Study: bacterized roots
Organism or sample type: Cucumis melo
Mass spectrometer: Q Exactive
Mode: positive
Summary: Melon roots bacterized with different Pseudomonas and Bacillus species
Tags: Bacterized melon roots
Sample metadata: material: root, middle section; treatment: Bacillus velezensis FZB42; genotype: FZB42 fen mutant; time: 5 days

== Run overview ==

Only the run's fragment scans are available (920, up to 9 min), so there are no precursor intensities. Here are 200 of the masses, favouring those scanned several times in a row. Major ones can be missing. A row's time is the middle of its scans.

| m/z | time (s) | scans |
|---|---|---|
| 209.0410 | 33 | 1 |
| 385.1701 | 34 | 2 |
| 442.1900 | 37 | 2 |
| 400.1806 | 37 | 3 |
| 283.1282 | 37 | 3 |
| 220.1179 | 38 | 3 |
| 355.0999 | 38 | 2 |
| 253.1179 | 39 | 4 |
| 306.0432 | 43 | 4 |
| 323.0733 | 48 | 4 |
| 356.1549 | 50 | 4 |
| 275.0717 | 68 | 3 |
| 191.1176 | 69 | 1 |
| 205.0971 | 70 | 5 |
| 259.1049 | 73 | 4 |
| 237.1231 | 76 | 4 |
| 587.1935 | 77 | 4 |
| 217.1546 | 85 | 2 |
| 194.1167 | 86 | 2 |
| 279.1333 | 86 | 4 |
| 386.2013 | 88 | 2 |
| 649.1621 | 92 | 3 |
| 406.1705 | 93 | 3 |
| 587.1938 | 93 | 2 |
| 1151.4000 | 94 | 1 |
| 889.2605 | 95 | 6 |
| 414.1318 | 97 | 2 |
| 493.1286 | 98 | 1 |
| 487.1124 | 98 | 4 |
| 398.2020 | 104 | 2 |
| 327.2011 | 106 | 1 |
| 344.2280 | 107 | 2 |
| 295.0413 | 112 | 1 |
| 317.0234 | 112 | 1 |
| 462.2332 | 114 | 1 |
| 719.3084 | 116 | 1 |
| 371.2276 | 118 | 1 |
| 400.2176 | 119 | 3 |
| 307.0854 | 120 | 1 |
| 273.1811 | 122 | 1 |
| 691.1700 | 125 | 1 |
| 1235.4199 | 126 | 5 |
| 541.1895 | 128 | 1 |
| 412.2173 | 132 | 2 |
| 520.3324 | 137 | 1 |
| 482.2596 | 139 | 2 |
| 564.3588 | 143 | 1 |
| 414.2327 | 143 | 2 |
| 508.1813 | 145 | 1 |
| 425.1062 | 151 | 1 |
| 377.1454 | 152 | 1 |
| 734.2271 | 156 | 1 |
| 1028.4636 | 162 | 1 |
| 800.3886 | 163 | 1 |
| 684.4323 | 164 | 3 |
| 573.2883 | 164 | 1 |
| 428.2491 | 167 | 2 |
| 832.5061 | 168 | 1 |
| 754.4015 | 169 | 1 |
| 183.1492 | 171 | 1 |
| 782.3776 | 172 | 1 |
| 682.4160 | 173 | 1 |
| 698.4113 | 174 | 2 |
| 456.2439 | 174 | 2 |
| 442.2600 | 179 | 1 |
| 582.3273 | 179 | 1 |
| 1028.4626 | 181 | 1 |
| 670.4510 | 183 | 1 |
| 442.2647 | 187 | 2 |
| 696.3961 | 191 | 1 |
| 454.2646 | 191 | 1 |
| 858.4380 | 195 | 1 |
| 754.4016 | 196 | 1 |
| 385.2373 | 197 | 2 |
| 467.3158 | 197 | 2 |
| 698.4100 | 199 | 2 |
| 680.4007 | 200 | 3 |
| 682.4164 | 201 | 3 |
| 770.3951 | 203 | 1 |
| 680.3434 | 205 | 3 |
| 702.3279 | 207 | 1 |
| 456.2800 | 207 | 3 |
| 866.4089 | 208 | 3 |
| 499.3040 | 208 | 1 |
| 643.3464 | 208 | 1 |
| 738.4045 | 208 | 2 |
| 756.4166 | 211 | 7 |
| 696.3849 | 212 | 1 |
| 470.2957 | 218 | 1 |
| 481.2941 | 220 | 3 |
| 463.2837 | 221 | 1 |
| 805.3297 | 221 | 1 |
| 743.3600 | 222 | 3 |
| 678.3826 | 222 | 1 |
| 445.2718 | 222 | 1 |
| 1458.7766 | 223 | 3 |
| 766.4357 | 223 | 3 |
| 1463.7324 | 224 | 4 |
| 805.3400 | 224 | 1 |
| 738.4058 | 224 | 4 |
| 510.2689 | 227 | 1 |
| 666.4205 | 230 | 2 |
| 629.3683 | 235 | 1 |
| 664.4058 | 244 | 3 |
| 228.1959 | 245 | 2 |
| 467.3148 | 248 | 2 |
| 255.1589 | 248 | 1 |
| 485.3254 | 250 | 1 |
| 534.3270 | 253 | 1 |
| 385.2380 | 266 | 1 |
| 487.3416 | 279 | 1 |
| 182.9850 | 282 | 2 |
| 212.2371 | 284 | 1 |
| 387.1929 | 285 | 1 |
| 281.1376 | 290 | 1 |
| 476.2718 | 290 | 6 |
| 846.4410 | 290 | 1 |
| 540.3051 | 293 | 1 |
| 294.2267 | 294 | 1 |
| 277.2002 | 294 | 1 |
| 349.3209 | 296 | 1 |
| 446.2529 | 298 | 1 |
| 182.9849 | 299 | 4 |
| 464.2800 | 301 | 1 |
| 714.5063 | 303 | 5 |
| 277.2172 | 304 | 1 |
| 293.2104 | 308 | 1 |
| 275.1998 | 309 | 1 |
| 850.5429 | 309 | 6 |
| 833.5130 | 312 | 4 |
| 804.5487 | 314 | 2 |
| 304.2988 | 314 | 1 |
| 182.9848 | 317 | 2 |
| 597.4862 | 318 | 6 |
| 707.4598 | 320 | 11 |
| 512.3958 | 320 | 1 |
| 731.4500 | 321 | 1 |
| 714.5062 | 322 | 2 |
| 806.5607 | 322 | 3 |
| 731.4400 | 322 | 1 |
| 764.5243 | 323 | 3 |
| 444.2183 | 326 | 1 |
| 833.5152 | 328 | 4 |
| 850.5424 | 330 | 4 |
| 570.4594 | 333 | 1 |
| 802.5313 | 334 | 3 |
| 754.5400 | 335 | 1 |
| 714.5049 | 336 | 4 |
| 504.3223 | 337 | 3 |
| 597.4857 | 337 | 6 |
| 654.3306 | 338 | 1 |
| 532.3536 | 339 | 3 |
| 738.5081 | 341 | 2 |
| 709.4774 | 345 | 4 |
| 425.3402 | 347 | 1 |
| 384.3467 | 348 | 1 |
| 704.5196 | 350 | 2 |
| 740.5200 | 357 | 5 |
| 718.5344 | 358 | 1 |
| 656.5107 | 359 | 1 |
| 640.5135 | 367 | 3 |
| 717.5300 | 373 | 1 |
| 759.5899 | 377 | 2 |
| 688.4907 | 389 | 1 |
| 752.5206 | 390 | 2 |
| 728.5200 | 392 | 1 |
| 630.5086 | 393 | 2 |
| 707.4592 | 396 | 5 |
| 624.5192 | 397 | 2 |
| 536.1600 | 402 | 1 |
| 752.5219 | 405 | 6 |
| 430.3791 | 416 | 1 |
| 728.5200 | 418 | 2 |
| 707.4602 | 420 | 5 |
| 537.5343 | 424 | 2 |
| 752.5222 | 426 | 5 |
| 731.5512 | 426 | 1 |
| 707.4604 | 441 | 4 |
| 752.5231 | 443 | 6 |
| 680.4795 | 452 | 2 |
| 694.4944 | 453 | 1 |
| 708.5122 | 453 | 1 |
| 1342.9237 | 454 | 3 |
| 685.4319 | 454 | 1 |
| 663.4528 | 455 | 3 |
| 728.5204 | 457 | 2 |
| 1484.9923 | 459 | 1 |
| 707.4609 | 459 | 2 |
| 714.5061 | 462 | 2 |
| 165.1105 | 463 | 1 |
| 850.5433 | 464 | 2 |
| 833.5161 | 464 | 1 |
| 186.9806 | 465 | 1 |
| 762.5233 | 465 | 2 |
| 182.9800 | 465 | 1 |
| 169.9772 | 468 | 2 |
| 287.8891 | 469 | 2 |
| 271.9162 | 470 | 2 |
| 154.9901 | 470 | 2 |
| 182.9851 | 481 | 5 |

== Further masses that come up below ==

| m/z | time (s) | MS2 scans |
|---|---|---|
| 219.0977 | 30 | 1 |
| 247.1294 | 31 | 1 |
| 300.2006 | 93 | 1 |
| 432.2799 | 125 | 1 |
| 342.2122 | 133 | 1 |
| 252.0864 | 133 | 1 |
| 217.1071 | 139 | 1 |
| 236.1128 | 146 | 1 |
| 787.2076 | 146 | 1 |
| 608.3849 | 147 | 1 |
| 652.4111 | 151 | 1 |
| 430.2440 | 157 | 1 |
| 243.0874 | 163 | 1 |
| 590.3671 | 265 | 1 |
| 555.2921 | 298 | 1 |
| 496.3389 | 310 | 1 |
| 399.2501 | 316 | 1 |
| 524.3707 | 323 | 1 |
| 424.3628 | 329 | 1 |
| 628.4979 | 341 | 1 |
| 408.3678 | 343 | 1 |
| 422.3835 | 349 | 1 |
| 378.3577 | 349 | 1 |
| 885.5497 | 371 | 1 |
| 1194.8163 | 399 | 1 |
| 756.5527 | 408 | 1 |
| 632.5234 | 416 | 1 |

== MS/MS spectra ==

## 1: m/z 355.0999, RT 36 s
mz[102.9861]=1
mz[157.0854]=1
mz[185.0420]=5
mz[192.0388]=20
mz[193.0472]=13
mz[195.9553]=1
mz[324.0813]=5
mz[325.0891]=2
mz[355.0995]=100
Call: Tentatively Leonuriside A, COc1cc(O)cc(OC)c1OC1OC(CO)C(O)C(O)C1O or a related isomer (C14H20O9, [M+Na]+).
Fragment ions: 157.0854 C8H13O3+; 185.0420 C6H10NaO5+; 192.0388 C8H9NaO4+•; 193.0472 C8H10NaO4+; 324.0813 C13H17NaO8+•; 325.0891 C13H18NaO8+; 355.0995 C14H20NaO9+ precursor
Chance of each structure for C14H20O9 [M+Na]+: 0.32 Leonuriside A, COc1cc(O)cc(OC)c1OC1OC(CO)C(O)C(O)C1O; 0.16 Koaburaside, COc1cc(OC2OC(CO)C(O)C(O)C2O)cc(OC)c1O; 0.52 other

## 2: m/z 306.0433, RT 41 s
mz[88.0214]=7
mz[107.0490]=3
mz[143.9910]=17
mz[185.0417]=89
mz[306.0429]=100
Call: Likely CN(C)C(=S)SC1OC(CO)C(O)C(O)C1O (C9H17NO5S2, [M+Na]+).
Fragment ions: 88.0214 C3H6NS+; 143.9910 C3H7NNaS2+; 306.0429 C9H17NNaO5S2+ precursor
Chance of each structure for C9H17NO5S2 [M+Na]+: 0.75 CN(C)C(=S)SC1OC(CO)C(O)C(O)C1O; 0.25 other

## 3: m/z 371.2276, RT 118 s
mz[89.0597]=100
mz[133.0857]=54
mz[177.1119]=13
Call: Best structure, with high confidence: Octaethylene glycol, OCCOCCOCCOCCOCCOCCOCCOCCO (C16H34O9, [M+H]+).
Fragment ions: 89.0597 C4H9O2+ (*CCOCCO); 133.0857 C6H13O3+ (*CCOCCOCCO); 177.1119 C8H17O4+ (*CCOCCOCCOCCO)
Chance of each structure for C16H34O9 [M+H]+: 0.92 Octaethylene glycol, OCCOCCOCCOCCOCCOCCOCCOCCO; 0.08 other

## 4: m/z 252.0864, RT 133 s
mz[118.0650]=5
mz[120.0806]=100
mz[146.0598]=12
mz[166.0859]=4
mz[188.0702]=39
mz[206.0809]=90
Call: Likely n-carboxyacetyl-d-phenylalanine, O=C(O)CC(=O)NC(Cc1ccccc1)C(=O)O (C12H13NO5, [M+H]+). Likely class: Carboxylic acids and derivatives.
Fragment ions: 118.0650 C8H8N+; 120.0806 C8H10N+ phenylalanine immonium; 146.0598 C9H8NO+; 188.0702 C11H10NO2+; 206.0809 C11H12NO3+
Chance of each structure for C12H13NO5 [M+H]+: 0.75 n-carboxyacetyl-d-phenylalanine, O=C(O)CC(=O)NC(Cc1ccccc1)C(=O)O; 0.25 other

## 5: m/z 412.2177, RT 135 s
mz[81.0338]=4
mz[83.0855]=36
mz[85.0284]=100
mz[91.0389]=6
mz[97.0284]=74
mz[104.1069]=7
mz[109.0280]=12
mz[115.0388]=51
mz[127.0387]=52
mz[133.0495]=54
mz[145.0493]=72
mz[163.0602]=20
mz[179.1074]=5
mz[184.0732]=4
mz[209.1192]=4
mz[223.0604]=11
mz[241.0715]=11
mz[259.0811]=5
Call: [M+NH4]+ of C17H30O10; probably 3-Hexenylvicianoside, CCC=CCCOC1OC(COC2OCC(O)C(O)C2O)C(O)C(O)C1O or a near isomer. Likely class: Fatty Acyls.
Fragment ions: 81.0338 C5H5O+; 83.0855 C6H11+; 85.0284 C4H5O2+; 91.0389 C3H7O3+; 97.0284 C5H5O2+; 109.0280 C6H5O2+; 115.0388 C5H7O3+; 127.0387 C6H7O3+; 133.0495 C5H9O4+; 145.0493 C6H9O4+; 163.0602 C6H11O5+; 223.0604 C11H11O5+
Chance of each structure for C17H30O10 [M+NH4]+: 0.40 3-Hexenylvicianoside, CCC=CCCOC1OC(COC2OCC(O)C(O)C2O)C(O)C(O)C1O; 0.09 CCC=CCCOC1OC(COC2OC(CO)C(O)C2O)C(O)C(O)C1O; 0.04 CCC=CCCOC1OC(COC2OCC(O)(CO)C2O)C(O)C(O)C1O; 0.47 other

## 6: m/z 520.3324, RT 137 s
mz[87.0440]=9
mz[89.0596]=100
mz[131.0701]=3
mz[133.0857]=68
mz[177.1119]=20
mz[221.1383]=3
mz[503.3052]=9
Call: [M+NH4]+ of undecaethylene glycol (C22H46O12); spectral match. OCCOCCOCCOCCOCCOCCOCCOCCOCCOCCOCCO Stereochemistry is not determined.
Fragment ions: 87.0440 C4H7O2+; 89.0596 C4H9O2+ (*CCOCCO); 131.0701 C6H11O3+; 133.0857 C6H13O3+ (*CCOCCOCCO); 177.1119 C8H17O4+ (*CCOCCOCCOCCO); 221.1383 C10H21O5+ (*CCOCCOCCOCCOCCO); 503.3052 C22H47O12+

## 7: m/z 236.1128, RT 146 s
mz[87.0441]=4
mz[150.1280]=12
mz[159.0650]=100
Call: Tentatively triacetin, CC(=O)OCC(COC(C)=O)OC(C)=O (C9H14O6, [M+NH4]+).
Fragment ions: 159.0650 C7H11O4+
Chance of each structure for C9H14O6 [M+NH4]+: 0.56 triacetin, CC(=O)OCC(COC(C)=O)OC(C)=O; 0.44 other

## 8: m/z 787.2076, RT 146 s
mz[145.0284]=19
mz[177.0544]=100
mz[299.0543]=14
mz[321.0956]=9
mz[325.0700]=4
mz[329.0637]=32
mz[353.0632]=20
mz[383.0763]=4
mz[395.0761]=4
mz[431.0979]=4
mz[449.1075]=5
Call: [M+H]+ of C37H38O19: COc1cc(C=CC(=O)OCC2OC(OC3C(c4c(O)cc5oc(-c6ccc(O)c(O)c6)cc(=O)c5c4O)OC(CO)C(O)C3O)C(O)C(O)C2O)ccc1O, or an isomer much like it.
Fragment ions: 145.0284 C9H5O2+; 177.0544 C10H9O3+; 299.0543 C16H11O6+; 321.0956 C16H17O7+; 329.0637 C17H13O7+; 353.0632 C19H13O7+; 449.1075 C21H21O11+
Chance of each structure for C37H38O19 [M+H]+: 0.19 COc1cc(C=CC(=O)OCC2OC(OC3C(c4c(O)cc5oc(-c6ccc(O)c(O)c6)cc(=O)c5c4O)OC(CO)C(O)C3O)C(O)C(O)C2O)ccc1O; 0.08 7-O-(6-feruoylglucosyl)isoorientin, COc1cc(C=CC(=O)OCC2OC(Oc3cc4oc(-c5ccc(O)c(O)c5)cc(=O)c4c(O)c3C3OC(CO)C(O)C(O)C3O)C(O)C(O)C2O)ccc1O; 0.73 other

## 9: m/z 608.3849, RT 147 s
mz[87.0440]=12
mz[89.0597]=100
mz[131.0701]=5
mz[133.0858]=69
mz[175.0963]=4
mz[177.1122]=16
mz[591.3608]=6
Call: C26H54O14, [M+NH4]+: HO-PEG13-OH or an isomer (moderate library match). OCCOCCOCCOCCOCCOCCOCCOCCOCCOCCOCCOCCOCCO.
Fragment ions: 87.0440 C4H7O2+; 89.0597 C4H9O2+; 133.0858 C6H13O3+; 177.1122 C8H17O4+

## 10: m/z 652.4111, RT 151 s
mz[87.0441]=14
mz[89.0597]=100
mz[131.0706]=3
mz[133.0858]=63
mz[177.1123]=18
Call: Tentative: HO-PEG14-OH (C28H58O15, [M+NH4]+), OCCOCCOCCOCCOCCOCCOCCOCCOCCOCCOCCOCCOCCOCCO, or a close isomer.
Fragment ions: 87.0441 C4H7O2+; 89.0597 C4H9O2+; 131.0706 C6H11O3+; 133.0858 C6H13O3+; 177.1123 C8H17O4+

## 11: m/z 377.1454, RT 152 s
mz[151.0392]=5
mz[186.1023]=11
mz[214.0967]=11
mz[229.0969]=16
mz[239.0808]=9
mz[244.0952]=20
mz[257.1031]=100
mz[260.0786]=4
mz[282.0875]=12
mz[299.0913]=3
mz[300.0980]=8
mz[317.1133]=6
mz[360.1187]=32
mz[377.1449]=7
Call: Likely Riboflavin, Cc1cc2nc3c(=O)[nH]c(=O)nc-3n(CC(O)C(O)C(O)CO)c2cc1C (C17H20N4O6, [M+H]+).
Fragment ions: 151.0392 C8H7O3+; 186.1023 C11H12N3+; 214.0967 C12H12N3O+; 229.0969 C13H13N2O2+; 239.0808 C14H11N2O2+; 257.1031 C13H13N4O2+ (*Cn1c2nc(=O)[nH]c(=O)c-2nc2cc(C)c(C)cc21); 282.0875 C15H12N3O3+; 300.0980 C15H14N3O4+; 317.1133 C16H17N2O5+; 360.1187 C17H18N3O6+; 377.1449 C17H21N4O6+ precursor
Chance of each structure for C17H20N4O6 [M+H]+: 0.82 Riboflavin, Cc1cc2nc3c(=O)[nH]c(=O)nc-3n(CC(O)C(O)C(O)CO)c2cc1C; 0.18 other

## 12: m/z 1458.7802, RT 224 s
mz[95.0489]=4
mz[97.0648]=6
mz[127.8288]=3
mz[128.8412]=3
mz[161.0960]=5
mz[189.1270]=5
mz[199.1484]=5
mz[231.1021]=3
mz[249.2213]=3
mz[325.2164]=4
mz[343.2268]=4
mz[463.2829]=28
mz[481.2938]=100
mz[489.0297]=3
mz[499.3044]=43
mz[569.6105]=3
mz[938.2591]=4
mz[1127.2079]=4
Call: [2M+NH4]+ of C38H56O13; probably Cucurbitacin B 2-O-beta-D-glucoside, CC(=O)OC(C)(C)C=CC(=O)C(C)(O)C1C(O)CC2(C)C3CC=C4C(CC(OC5OC(CO)C(O)C(O)C5O)C(=O)C4(C)C)C3(C)C(=O)CC12C or a near isomer. This ion alone may not settle the call.
Fragment ions: 95.0489 C6H7O+; 97.0648 C6H9O+; 161.0960 C11H13O+; 189.1270 C13H17O+; 199.1484 C15H19+; 325.2164 C22H29O2+; 463.2829 C30H39O4+; 481.2938 C30H41O5+; 499.3044 C30H43O6+

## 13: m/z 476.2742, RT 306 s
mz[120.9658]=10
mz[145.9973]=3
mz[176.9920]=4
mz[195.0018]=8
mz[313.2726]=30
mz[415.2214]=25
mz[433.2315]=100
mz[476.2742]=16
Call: LPE 16:0, C21H44NO7P, [M+Na]+ (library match). Branching and the place of the chain on the backbone are not determined.
Fragment ions: 145.9973 C2H6NNaO3P+; 176.9920 C3H7NaO5P+; 195.0018 C3H9NaO6P+; 313.2726 C19H37O3+; 415.2214 C19H37NaO6P+; 433.2315 C19H39NaO7P+; 476.2742 C21H44NNaO7P+ precursor

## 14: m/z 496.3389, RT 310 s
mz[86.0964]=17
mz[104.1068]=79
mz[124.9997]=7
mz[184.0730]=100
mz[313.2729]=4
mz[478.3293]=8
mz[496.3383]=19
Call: lysophosphatidylcholine; LPC 16:0; C24H50NO7P; [M+H]+. Branching and the place of the chain on the backbone are not determined.
Fragment ions: 86.0964 C5H12N+; 104.1068 C5H14NO+; 124.9997 C2H6O4P+; 184.0730 C5H15NO4P+; 478.3293 C24H49NO6P+; 496.3383 C24H51NO7P+ precursor

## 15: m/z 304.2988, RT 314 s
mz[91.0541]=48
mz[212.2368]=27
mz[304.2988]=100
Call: [M]+ of C21H38N: Benzododecinium, CCCCCCCCCCCC[N+](C)(C)Cc1ccccc1, or an isomer much like it. Likely class: Benzene and substituted derivatives.
Fragment ions: 91.0541 C7H7+; 212.2368 C14H30N+; 304.2988 C21H38N+ precursor

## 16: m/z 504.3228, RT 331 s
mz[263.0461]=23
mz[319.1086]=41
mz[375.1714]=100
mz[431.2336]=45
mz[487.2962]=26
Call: Tentatively CC(C)(C)c1cc2c(c(C(C)(C)C)c1)OP(=O)(O)Oc1c(cc(C(C)(C)C)cc1C(C)(C)C)C2 (C29H43O4P, [M+NH4]+).
Fragment ions: 263.0461 C13H12O4P+; 319.1086 C17H20O4P+; 375.1714 C21H28O4P+; 431.2336 C25H36O4P+; 487.2962 C29H44O4P+
Chance of each structure for C29H43O4P [M+NH4]+: 0.63 CC(C)(C)c1cc2c(c(C(C)(C)C)c1)OP(=O)(O)Oc1c(cc(C(C)(C)C)cc1C(C)(C)C)C2; 0.37 other

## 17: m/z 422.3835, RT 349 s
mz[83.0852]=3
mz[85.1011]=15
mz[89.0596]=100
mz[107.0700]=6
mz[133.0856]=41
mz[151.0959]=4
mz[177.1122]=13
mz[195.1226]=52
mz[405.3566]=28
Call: Tentatively 2-[2-[2-(2-pentadecoxyethoxy)ethoxy]ethoxy]ethanol, CCCCCCCCCCCCCCCOCCOCCOCCOCCO or a related isomer (C23H48O5, [M+NH4]+). Likely class: Organooxygen compounds.
Fragment ions: 85.1011 C6H13+; 107.0700 C4H11O3+; 195.1226 C8H19O5+; 405.3566 C23H49O5+

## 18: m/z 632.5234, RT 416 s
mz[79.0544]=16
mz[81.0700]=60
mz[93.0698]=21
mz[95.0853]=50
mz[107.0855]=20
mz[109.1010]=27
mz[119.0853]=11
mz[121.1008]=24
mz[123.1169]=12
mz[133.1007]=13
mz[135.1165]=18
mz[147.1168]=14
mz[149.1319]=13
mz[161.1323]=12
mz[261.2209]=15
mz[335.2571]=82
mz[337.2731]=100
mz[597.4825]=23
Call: The fragments point to diacylglycerol: DG 18:2_18:3, C39H66O5, [M+NH4]+. Chain lengths come from the fragments; sn-positions and double-bond positions are open.
Fragment ions: 79.0544 C6H7+; 81.0700 C6H9+; 93.0698 C7H9+; 95.0853 C7H11+; 107.0855 C8H11+; 109.1010 C8H13+; 119.0853 C9H11+; 121.1008 C9H13+; 123.1169 C9H15+; 133.1007 C10H13+; 135.1165 C10H15+; 147.1168 C11H15+; 149.1319 C11H17+; 161.1323 C12H17+; 261.2209 C18H29O+; 335.2571 C21H35O3+; 337.2731 C21H37O3+

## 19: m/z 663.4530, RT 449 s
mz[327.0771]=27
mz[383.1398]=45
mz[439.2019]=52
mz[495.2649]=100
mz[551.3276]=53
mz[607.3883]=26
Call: [M+H]+ of Tris(2,4-di-tert-butylphenyl)phosphate (C42H63O4P); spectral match. CC(C)(C)c1ccc(OP(=O)(Oc2ccc(C(C)(C)C)cc2C(C)(C)C)Oc2ccc(C(C)(C)C)cc2C(C)(C)C)c(C(C)(C)C)c1.
Fragment ions: 383.1398 C22H24O4P+; 439.2019 C26H32O4P+; 495.2649 C30H40O4P+; 551.3276 C34H48O4P+; 607.3883 C38H56O4P+

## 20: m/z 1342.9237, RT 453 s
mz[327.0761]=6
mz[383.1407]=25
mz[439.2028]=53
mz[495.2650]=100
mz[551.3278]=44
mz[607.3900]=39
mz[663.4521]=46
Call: Comes out with scan 19, and together they fit one molecule, C42H63O4P, as [M+H]+ there and [2M+NH4]+ here. Tentatively Tris(2,4-di-tert-butylphenyl)phosphate, CC(C)(C)c1ccc(OP(=O)(Oc2ccc(C(C)(C)C)cc2C(C)(C)C)Oc2ccc(C(C)(C)C)cc2C(C)(C)C)c(C(C)(C)C)c1 (C42H63O4P, [2M+NH4]+). This ion alone may not settle the call.

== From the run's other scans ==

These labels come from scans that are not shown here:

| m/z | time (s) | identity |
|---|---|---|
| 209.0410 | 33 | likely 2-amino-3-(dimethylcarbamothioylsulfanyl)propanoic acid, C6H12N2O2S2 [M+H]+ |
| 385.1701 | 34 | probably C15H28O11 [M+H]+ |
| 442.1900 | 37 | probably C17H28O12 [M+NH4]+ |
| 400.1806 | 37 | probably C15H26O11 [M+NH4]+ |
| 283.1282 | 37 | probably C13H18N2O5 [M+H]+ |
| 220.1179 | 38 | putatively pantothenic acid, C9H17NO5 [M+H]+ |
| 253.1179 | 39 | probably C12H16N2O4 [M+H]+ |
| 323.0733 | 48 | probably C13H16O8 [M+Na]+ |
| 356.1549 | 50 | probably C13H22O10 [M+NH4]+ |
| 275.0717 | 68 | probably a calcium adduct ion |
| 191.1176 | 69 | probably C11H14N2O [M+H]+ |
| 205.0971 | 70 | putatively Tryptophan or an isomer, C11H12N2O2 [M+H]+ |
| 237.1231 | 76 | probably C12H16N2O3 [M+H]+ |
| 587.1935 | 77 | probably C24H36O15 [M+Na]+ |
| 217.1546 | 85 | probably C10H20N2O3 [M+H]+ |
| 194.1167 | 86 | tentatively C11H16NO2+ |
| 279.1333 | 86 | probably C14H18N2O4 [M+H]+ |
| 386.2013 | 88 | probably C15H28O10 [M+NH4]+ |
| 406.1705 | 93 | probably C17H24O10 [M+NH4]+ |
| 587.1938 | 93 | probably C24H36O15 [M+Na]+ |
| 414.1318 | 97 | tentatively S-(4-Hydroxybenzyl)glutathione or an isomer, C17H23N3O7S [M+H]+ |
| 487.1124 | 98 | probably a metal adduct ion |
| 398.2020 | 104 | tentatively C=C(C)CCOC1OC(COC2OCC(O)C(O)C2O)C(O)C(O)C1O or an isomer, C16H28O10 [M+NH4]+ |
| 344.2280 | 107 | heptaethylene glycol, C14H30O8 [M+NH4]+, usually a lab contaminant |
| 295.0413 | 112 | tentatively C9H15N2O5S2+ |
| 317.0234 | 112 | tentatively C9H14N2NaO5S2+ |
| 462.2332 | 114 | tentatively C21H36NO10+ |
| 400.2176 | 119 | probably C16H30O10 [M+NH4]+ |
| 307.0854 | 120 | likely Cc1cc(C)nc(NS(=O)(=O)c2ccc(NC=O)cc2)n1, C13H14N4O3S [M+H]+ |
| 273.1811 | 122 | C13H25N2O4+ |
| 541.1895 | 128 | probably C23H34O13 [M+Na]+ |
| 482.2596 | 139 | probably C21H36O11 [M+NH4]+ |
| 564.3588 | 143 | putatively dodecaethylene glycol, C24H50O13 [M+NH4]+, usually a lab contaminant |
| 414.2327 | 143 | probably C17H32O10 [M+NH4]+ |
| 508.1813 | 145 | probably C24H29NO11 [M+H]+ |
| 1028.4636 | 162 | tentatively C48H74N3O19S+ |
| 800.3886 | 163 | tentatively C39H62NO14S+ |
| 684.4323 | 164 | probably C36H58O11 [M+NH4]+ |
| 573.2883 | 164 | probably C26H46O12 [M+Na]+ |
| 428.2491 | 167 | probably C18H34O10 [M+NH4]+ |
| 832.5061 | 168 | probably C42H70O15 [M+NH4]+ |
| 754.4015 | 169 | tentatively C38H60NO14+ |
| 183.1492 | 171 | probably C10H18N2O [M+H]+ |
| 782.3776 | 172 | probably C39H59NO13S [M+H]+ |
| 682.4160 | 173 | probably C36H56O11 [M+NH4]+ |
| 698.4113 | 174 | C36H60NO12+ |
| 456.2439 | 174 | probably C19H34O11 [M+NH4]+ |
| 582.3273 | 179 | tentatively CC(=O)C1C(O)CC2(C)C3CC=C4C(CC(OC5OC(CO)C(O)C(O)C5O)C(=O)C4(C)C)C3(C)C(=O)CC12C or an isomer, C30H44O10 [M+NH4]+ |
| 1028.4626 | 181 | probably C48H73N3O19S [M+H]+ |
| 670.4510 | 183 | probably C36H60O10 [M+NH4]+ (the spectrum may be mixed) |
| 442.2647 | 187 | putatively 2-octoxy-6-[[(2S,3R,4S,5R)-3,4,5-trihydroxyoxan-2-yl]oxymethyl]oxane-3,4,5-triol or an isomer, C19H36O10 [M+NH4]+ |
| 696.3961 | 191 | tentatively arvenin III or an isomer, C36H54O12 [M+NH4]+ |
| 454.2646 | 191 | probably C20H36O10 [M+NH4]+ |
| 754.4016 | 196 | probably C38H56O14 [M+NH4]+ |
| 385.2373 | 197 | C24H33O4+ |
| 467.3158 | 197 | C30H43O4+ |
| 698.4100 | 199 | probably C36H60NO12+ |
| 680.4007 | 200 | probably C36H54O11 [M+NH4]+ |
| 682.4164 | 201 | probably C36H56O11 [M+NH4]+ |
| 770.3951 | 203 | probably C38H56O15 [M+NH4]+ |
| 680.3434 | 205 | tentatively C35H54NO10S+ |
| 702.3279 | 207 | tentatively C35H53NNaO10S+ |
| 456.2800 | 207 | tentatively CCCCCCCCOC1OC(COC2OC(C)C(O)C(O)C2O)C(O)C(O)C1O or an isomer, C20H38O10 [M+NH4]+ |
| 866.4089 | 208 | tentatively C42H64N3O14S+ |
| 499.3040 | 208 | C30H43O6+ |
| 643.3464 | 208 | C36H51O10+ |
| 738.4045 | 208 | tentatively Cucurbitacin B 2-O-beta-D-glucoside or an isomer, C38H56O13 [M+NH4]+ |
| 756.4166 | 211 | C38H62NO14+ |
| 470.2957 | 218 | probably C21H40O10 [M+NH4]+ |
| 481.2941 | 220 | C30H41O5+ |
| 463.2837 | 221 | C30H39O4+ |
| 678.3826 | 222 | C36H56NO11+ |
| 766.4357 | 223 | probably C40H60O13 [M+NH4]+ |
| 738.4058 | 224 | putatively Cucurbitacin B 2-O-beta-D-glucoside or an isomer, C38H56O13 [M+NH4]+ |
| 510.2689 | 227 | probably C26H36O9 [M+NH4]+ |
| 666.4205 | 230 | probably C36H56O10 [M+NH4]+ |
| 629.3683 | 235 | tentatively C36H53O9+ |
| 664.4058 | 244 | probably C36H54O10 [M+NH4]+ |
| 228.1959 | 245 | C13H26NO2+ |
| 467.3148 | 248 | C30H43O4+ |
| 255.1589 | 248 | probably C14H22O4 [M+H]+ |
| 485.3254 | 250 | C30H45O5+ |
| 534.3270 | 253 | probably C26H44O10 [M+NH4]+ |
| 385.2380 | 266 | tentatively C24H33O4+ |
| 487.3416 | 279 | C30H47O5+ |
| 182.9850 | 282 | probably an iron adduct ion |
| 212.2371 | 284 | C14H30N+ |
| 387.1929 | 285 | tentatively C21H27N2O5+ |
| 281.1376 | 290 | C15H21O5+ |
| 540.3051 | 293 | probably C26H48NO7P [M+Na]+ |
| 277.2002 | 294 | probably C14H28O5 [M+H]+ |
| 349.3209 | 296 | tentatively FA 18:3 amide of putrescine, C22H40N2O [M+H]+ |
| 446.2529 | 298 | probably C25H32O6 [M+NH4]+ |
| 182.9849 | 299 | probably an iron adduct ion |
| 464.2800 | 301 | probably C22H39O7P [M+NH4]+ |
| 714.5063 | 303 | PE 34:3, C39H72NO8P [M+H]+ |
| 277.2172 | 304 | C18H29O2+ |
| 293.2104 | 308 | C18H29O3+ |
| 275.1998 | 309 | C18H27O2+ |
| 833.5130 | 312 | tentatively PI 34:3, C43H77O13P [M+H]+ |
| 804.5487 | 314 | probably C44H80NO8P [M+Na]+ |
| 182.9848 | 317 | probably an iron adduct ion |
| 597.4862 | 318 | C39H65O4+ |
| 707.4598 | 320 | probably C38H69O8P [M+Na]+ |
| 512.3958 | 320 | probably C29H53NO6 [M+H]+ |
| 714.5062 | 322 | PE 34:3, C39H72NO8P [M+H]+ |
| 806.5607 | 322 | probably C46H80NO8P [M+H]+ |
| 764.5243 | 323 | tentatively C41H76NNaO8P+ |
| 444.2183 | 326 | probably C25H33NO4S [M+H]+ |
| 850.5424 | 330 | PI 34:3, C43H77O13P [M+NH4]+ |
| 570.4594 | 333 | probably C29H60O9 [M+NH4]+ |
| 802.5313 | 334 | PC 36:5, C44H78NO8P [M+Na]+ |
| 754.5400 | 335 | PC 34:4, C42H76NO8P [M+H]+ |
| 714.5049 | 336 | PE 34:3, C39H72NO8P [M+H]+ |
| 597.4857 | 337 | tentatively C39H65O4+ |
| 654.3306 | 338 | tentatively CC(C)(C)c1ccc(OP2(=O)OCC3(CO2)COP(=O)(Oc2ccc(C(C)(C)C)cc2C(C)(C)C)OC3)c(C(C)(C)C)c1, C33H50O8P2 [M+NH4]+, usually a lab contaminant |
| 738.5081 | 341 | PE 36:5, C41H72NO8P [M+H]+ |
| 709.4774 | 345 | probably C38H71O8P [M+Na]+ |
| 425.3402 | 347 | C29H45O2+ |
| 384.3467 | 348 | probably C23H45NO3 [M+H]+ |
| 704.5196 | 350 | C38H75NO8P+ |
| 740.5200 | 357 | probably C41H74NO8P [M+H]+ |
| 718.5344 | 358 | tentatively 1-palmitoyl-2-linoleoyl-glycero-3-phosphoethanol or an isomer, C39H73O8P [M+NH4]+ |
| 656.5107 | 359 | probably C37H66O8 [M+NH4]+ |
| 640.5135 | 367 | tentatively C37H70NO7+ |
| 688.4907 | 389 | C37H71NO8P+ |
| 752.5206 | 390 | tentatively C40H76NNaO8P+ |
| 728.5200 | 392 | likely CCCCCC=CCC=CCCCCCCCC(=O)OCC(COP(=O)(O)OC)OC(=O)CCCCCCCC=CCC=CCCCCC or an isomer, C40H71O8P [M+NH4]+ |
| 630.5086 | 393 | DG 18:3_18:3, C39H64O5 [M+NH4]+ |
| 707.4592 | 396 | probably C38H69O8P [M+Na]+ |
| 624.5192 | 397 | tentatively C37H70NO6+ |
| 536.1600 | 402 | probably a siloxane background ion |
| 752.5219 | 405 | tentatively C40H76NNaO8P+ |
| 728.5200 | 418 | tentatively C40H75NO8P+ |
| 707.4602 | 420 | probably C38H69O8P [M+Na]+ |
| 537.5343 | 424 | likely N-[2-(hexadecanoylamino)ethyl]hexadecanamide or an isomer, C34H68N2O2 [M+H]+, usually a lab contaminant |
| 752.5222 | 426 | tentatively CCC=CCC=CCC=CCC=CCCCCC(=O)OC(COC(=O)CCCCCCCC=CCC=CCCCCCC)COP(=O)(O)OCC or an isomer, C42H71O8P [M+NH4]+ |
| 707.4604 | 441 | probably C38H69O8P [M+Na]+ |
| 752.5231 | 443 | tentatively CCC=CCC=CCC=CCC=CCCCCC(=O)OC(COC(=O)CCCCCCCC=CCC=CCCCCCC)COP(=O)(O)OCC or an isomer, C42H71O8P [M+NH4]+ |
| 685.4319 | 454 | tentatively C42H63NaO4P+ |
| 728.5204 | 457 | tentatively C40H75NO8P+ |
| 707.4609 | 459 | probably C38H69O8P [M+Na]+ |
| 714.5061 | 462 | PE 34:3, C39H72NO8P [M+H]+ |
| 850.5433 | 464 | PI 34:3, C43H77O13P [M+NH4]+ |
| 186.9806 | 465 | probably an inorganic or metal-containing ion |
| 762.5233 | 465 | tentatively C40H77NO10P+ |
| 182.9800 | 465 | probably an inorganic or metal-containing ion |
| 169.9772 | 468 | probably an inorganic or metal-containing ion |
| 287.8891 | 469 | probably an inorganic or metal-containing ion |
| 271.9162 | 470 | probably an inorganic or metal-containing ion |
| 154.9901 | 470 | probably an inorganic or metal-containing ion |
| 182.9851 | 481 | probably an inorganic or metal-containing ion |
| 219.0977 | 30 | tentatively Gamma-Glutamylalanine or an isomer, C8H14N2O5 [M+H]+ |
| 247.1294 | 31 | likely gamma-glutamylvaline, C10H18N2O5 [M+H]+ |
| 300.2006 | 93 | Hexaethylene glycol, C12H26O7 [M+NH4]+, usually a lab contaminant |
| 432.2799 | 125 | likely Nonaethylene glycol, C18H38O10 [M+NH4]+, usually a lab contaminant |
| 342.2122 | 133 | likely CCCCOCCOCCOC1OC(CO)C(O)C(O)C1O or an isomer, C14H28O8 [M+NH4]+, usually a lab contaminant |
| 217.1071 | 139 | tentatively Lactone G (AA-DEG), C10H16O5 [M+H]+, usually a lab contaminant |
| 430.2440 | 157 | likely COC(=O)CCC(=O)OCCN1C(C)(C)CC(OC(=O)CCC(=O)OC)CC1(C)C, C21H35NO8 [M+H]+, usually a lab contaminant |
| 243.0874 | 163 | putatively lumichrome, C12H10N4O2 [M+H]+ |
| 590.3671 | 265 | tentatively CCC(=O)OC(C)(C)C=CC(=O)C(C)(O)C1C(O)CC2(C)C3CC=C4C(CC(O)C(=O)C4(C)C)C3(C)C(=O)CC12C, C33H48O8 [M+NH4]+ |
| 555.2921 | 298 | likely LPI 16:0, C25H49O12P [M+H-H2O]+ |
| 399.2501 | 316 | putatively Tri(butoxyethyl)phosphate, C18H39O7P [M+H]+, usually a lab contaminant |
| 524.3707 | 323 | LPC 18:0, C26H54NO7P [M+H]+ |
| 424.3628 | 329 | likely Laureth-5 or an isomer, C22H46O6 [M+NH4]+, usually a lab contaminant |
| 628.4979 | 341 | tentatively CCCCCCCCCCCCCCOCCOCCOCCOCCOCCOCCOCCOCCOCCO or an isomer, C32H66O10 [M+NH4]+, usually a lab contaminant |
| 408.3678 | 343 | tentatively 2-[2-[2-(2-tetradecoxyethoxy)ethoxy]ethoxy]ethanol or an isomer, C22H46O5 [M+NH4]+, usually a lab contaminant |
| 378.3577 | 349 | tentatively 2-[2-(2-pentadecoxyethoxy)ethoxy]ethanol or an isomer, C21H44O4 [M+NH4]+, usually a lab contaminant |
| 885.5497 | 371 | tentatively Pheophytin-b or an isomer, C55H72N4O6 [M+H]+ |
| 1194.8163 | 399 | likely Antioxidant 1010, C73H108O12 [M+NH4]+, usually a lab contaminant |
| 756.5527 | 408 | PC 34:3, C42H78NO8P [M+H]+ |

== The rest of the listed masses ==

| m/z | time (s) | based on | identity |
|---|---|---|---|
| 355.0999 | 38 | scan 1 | tentatively Leonuriside A or an isomer, C14H20O9 [M+Na]+ |
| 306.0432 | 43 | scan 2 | likely CN(C)C(=S)SC1OC(CO)C(O)C(O)C1O, C9H17NO5S2 [M+Na]+ |
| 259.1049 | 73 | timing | probably [M+Na]+ of the molecule that gives 237.1231 (C12H16N2O3) |
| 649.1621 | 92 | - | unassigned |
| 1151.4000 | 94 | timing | probably [2M+Na]+ of the molecule that gives 587.1938 (C24H36O15) |
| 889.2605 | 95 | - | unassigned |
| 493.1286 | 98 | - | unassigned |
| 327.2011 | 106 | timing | probably [M+H]+ of the molecule that gives 344.2280 (heptaethylene glycol), usually a lab contaminant |
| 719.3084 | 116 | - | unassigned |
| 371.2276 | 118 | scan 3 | Octaethylene glycol, C16H34O9 [M+H]+, usually a lab contaminant |
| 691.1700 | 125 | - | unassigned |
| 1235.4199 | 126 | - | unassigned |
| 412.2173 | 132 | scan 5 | likely 3-Hexenylvicianoside or an isomer, C17H30O10 [M+NH4]+ |
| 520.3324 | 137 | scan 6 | putatively undecaethylene glycol, C22H46O12 [M+NH4]+, usually a lab contaminant |
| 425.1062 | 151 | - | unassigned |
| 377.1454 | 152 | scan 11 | likely Riboflavin, C17H20N4O6 [M+H]+ |
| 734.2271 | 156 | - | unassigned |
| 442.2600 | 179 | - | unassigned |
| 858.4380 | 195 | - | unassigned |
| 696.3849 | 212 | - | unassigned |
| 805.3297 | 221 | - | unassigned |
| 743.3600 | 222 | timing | probably [M+Na]+ of the molecule that gives 738.4058 (putatively Cucurbitacin B 2-O-beta-D-glucoside or an isomer) |
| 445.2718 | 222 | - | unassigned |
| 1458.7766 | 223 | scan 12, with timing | probably [2M+NH4]+ of the molecule that gives 738.4058 (putatively Cucurbitacin B 2-O-beta-D-glucoside or an isomer) |
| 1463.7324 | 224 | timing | probably [2M+Na]+ of the molecule that gives 738.4058 (putatively Cucurbitacin B 2-O-beta-D-glucoside or an isomer) |
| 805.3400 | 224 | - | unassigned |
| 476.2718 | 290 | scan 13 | putatively LPE 16:0, C21H44NO7P [M+Na]+ |
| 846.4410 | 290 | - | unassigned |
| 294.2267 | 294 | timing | probably [M+NH4]+ of the molecule that gives 277.2002 (C14H28O5) |
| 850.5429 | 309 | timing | probably [M+NH4]+ of the molecule that gives 833.5130 (tentatively PI 34:3) |
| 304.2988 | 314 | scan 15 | Benzododecinium or an isomer, C21H38N [M]+, usually a lab contaminant |
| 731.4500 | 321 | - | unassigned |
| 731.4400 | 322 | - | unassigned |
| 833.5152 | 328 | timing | probably [M+H]+ of the molecule that gives 850.5424 (PI 34:3) |
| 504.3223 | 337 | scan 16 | tentatively CC(C)(C)c1cc2c(c(C(C)(C)C)c1)OP(=O)(O)Oc1c(cc(C(C)(C)C)cc1C(C)(C)C)C2, C29H43O4P [M+NH4]+, usually a lab contaminant |
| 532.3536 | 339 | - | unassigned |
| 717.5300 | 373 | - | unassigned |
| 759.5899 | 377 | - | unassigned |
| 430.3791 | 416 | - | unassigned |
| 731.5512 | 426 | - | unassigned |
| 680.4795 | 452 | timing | probably [M+NH4]+ of the molecule that gives 663.4528 (putatively Tris(2,4-di-tert-butylphenyl)phosphate), usually a lab contaminant |
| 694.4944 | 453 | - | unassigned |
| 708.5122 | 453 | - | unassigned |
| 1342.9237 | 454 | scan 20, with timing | probably [2M+NH4]+ of the molecule that gives 663.4528 (putatively Tris(2,4-di-tert-butylphenyl)phosphate), usually a lab contaminant |
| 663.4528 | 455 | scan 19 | putatively Tris(2,4-di-tert-butylphenyl)phosphate, C42H63O4P [M+H]+, usually a lab contaminant |
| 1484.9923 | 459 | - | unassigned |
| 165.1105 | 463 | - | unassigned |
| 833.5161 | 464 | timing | probably [M+H]+ of the molecule that gives 850.5433 (PI 34:3) |
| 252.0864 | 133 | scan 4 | likely n-carboxyacetyl-d-phenylalanine, C12H13NO5 [M+H]+ |
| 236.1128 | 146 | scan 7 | tentatively triacetin, C9H14O6 [M+NH4]+ |
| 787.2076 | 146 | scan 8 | COc1cc(C=CC(=O)OCC2OC(OC3C(c4c(O)cc5oc(-c6ccc(O)c(O)c6)cc(=O)c5c4O)OC(CO)C(O)C3O)C(O)C(O)C2O)ccc1O or an isomer, C37H38O19 [M+H]+ |
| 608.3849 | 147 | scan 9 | tentatively HO-PEG13-OH or an isomer, C26H54O14 [M+NH4]+, usually a lab contaminant |
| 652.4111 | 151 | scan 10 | tentatively HO-PEG14-OH or an isomer, C28H58O15 [M+NH4]+, usually a lab contaminant |
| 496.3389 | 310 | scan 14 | LPC 16:0, C24H50NO7P [M+H]+ |
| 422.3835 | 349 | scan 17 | tentatively 2-[2-[2-(2-pentadecoxyethoxy)ethoxy]ethoxy]ethanol or an isomer, C23H48O5 [M+NH4]+, usually a lab contaminant |
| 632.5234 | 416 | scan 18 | DG 18:2_18:3, C39H66O5 [M+NH4]+ |

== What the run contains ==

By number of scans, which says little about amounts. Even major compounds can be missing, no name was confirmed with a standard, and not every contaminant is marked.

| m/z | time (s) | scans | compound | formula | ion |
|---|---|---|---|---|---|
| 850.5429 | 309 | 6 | tentatively PI 34:3 | C43H77O13P | probably [M+NH4]+ |
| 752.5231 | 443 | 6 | tentatively CCC=CCC=CCC=CCC=CCCCCC(=O)OC(COC(=O)CCCCCCCC=CCC=CCCCCCC)COP(=O)(O)OCC or an isomer | C42H71O8P | [M+NH4]+ |
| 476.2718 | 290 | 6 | putatively LPE 16:0 | C21H44NO7P | [M+Na]+ |
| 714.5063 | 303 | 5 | PE 34:3 | C39H72NO8P | [M+H]+ |
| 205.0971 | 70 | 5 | putatively Tryptophan or an isomer | C11H12N2O2 | [M+H]+ |
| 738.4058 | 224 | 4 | putatively Cucurbitacin B 2-O-beta-D-glucoside or an isomer | C38H56O13 | [M+NH4]+ |
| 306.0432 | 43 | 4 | likely CN(C)C(=S)SC1OC(CO)C(O)C(O)C1O | C9H17NO5S2 | [M+Na]+ |
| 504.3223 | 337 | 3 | tentatively CC(C)(C)c1cc2c(c(C(C)(C)C)c1)OP(=O)(O)Oc1c(cc(C(C)(C)C)cc1C(C)(C)C)C2, usually a lab contaminant | C29H43O4P | [M+NH4]+ |
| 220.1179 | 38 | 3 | putatively pantothenic acid | C9H17NO5 | [M+H]+ |
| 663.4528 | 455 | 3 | putatively Tris(2,4-di-tert-butylphenyl)phosphate, usually a lab contaminant | C42H63O4P | [M+H]+ |
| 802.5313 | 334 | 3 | PC 36:5 | C44H78NO8P | [M+Na]+ |
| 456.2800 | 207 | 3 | tentatively CCCCCCCCOC1OC(COC2OC(C)C(O)C(O)C2O)C(O)C(O)C1O or an isomer | C20H38O10 | [M+NH4]+ |
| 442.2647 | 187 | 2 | putatively 2-octoxy-6-[[(2S,3R,4S,5R)-3,4,5-trihydroxyoxan-2-yl]oxymethyl]oxane-3,4,5-triol or an isomer | C19H36O10 | [M+NH4]+ |
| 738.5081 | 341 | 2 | PE 36:5 | C41H72NO8P | [M+H]+ |
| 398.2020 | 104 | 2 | tentatively C=C(C)CCOC1OC(COC2OCC(O)C(O)C2O)C(O)C(O)C1O or an isomer | C16H28O10 | [M+NH4]+ |
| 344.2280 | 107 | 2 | heptaethylene glycol, usually a lab contaminant | C14H30O8 | [M+NH4]+ |
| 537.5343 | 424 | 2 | likely N-[2-(hexadecanoylamino)ethyl]hexadecanamide or an isomer, usually a lab contaminant | C34H68N2O2 | [M+H]+ |
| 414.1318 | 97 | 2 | tentatively S-(4-Hydroxybenzyl)glutathione or an isomer | C17H23N3O7S | [M+H]+ |
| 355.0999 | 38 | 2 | tentatively Leonuriside A or an isomer | C14H20O9 | [M+Na]+ |
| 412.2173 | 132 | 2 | likely 3-Hexenylvicianoside or an isomer | C17H30O10 | [M+NH4]+ |
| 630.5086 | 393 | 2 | DG 18:3_18:3 | C39H64O5 | [M+NH4]+ |
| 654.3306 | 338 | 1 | tentatively CC(C)(C)c1ccc(OP2(=O)OCC3(CO2)COP(=O)(Oc2ccc(C(C)(C)C)cc2C(C)(C)C)OC3)c(C(C)(C)C)c1, usually a lab contaminant | C33H50O8P2 | [M+NH4]+ |
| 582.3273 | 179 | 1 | tentatively CC(=O)C1C(O)CC2(C)C3CC=C4C(CC(OC5OC(CO)C(O)C(O)C5O)C(=O)C4(C)C)C3(C)C(=O)CC12C or an isomer | C30H44O10 | [M+NH4]+ |
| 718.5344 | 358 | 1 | tentatively 1-palmitoyl-2-linoleoyl-glycero-3-phosphoethanol or an isomer | C39H73O8P | [M+NH4]+ |
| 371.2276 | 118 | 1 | Octaethylene glycol, usually a lab contaminant | C16H34O9 | [M+H]+ |
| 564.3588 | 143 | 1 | putatively dodecaethylene glycol, usually a lab contaminant | C24H50O13 | [M+NH4]+ |
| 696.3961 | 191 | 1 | tentatively arvenin III or an isomer | C36H54O12 | [M+NH4]+ |
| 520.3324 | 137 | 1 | putatively undecaethylene glycol, usually a lab contaminant | C22H46O12 | [M+NH4]+ |
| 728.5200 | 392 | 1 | likely CCCCCC=CCC=CCCCCCCCC(=O)OCC(COP(=O)(O)OC)OC(=O)CCCCCCCC=CCC=CCCCCC or an isomer | C40H71O8P | [M+NH4]+ |
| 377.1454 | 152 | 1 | likely Riboflavin | C17H20N4O6 | [M+H]+ |
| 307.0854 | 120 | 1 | likely Cc1cc(C)nc(NS(=O)(=O)c2ccc(NC=O)cc2)n1 | C13H14N4O3S | [M+H]+ |
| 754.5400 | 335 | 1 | PC 34:4 | C42H76NO8P | [M+H]+ |
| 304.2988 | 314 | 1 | Benzododecinium or an isomer, usually a lab contaminant | C21H38N | [M]+ |
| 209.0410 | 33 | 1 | likely 2-amino-3-(dimethylcarbamothioylsulfanyl)propanoic acid | C6H12N2O2S2 | [M+H]+ |
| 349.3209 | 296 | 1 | tentatively FA 18:3 amide of putrescine | C22H40N2O | [M+H]+ |
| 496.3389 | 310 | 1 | LPC 16:0 | C24H50NO7P | [M+H]+ |
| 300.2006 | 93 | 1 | Hexaethylene glycol, usually a lab contaminant | C12H26O7 | [M+NH4]+ |
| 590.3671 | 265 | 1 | tentatively CCC(=O)OC(C)(C)C=CC(=O)C(C)(O)C1C(O)CC2(C)C3CC=C4C(CC(O)C(=O)C4(C)C)C3(C)C(=O)CC12C | C33H48O8 | [M+NH4]+ |
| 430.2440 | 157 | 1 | likely COC(=O)CCC(=O)OCCN1C(C)(C)CC(OC(=O)CCC(=O)OC)CC1(C)C, usually a lab contaminant | C21H35NO8 | [M+H]+ |
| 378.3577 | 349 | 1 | tentatively 2-[2-(2-pentadecoxyethoxy)ethoxy]ethanol or an isomer, usually a lab contaminant | C21H44O4 | [M+NH4]+ |
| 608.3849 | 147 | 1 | tentatively HO-PEG13-OH or an isomer, usually a lab contaminant | C26H54O14 | [M+NH4]+ |
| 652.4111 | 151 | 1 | tentatively HO-PEG14-OH or an isomer, usually a lab contaminant | C28H58O15 | [M+NH4]+ |
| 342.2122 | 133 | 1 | likely CCCCOCCOCCOC1OC(CO)C(O)C(O)C1O or an isomer, usually a lab contaminant | C14H28O8 | [M+NH4]+ |
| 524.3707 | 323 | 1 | LPC 18:0 | C26H54NO7P | [M+H]+ |
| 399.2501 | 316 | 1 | putatively Tri(butoxyethyl)phosphate, usually a lab contaminant | C18H39O7P | [M+H]+ |
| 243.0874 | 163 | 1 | putatively lumichrome | C12H10N4O2 | [M+H]+ |
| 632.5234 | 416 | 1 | DG 18:2_18:3 | C39H66O5 | [M+NH4]+ |
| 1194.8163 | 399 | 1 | likely Antioxidant 1010, usually a lab contaminant | C73H108O12 | [M+NH4]+ |
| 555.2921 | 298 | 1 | likely LPI 16:0 | C25H49O12P | [M+H-H2O]+ |
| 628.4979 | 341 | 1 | tentatively CCCCCCCCCCCCCCOCCOCCOCCOCCOCCOCCOCCOCCOCCO or an isomer, usually a lab contaminant | C32H66O10 | [M+NH4]+ |
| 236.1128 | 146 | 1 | tentatively triacetin | C9H14O6 | [M+NH4]+ |
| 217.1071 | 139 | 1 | tentatively Lactone G (AA-DEG), usually a lab contaminant | C10H16O5 | [M+H]+ |
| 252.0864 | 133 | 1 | likely n-carboxyacetyl-d-phenylalanine | C12H13NO5 | [M+H]+ |
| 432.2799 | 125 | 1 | likely Nonaethylene glycol, usually a lab contaminant | C18H38O10 | [M+NH4]+ |
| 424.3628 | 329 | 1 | likely Laureth-5 or an isomer, usually a lab contaminant | C22H46O6 | [M+NH4]+ |
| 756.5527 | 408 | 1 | PC 34:3 | C42H78NO8P | [M+H]+ |
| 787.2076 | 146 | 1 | COc1cc(C=CC(=O)OCC2OC(OC3C(c4c(O)cc5oc(-c6ccc(O)c(O)c6)cc(=O)c5c4O)OC(CO)C(O)C3O)C(O)C(O)C2O)ccc1O or an isomer | C37H38O19 | [M+H]+ |
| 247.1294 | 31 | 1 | likely gamma-glutamylvaline | C10H18N2O5 | [M+H]+ |
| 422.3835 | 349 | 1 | tentatively 2-[2-[2-(2-pentadecoxyethoxy)ethoxy]ethoxy]ethanol or an isomer, usually a lab contaminant | C23H48O5 | [M+NH4]+ |
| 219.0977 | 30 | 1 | tentatively Gamma-Glutamylalanine or an isomer | C8H14N2O5 | [M+H]+ |
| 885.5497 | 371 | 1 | tentatively Pheophytin-b or an isomer | C55H72N4O6 | [M+H]+ |
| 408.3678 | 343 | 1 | tentatively 2-[2-[2-(2-tetradecoxyethoxy)ethoxy]ethoxy]ethanol or an isomer, usually a lab contaminant | C22H46O5 | [M+NH4]+ |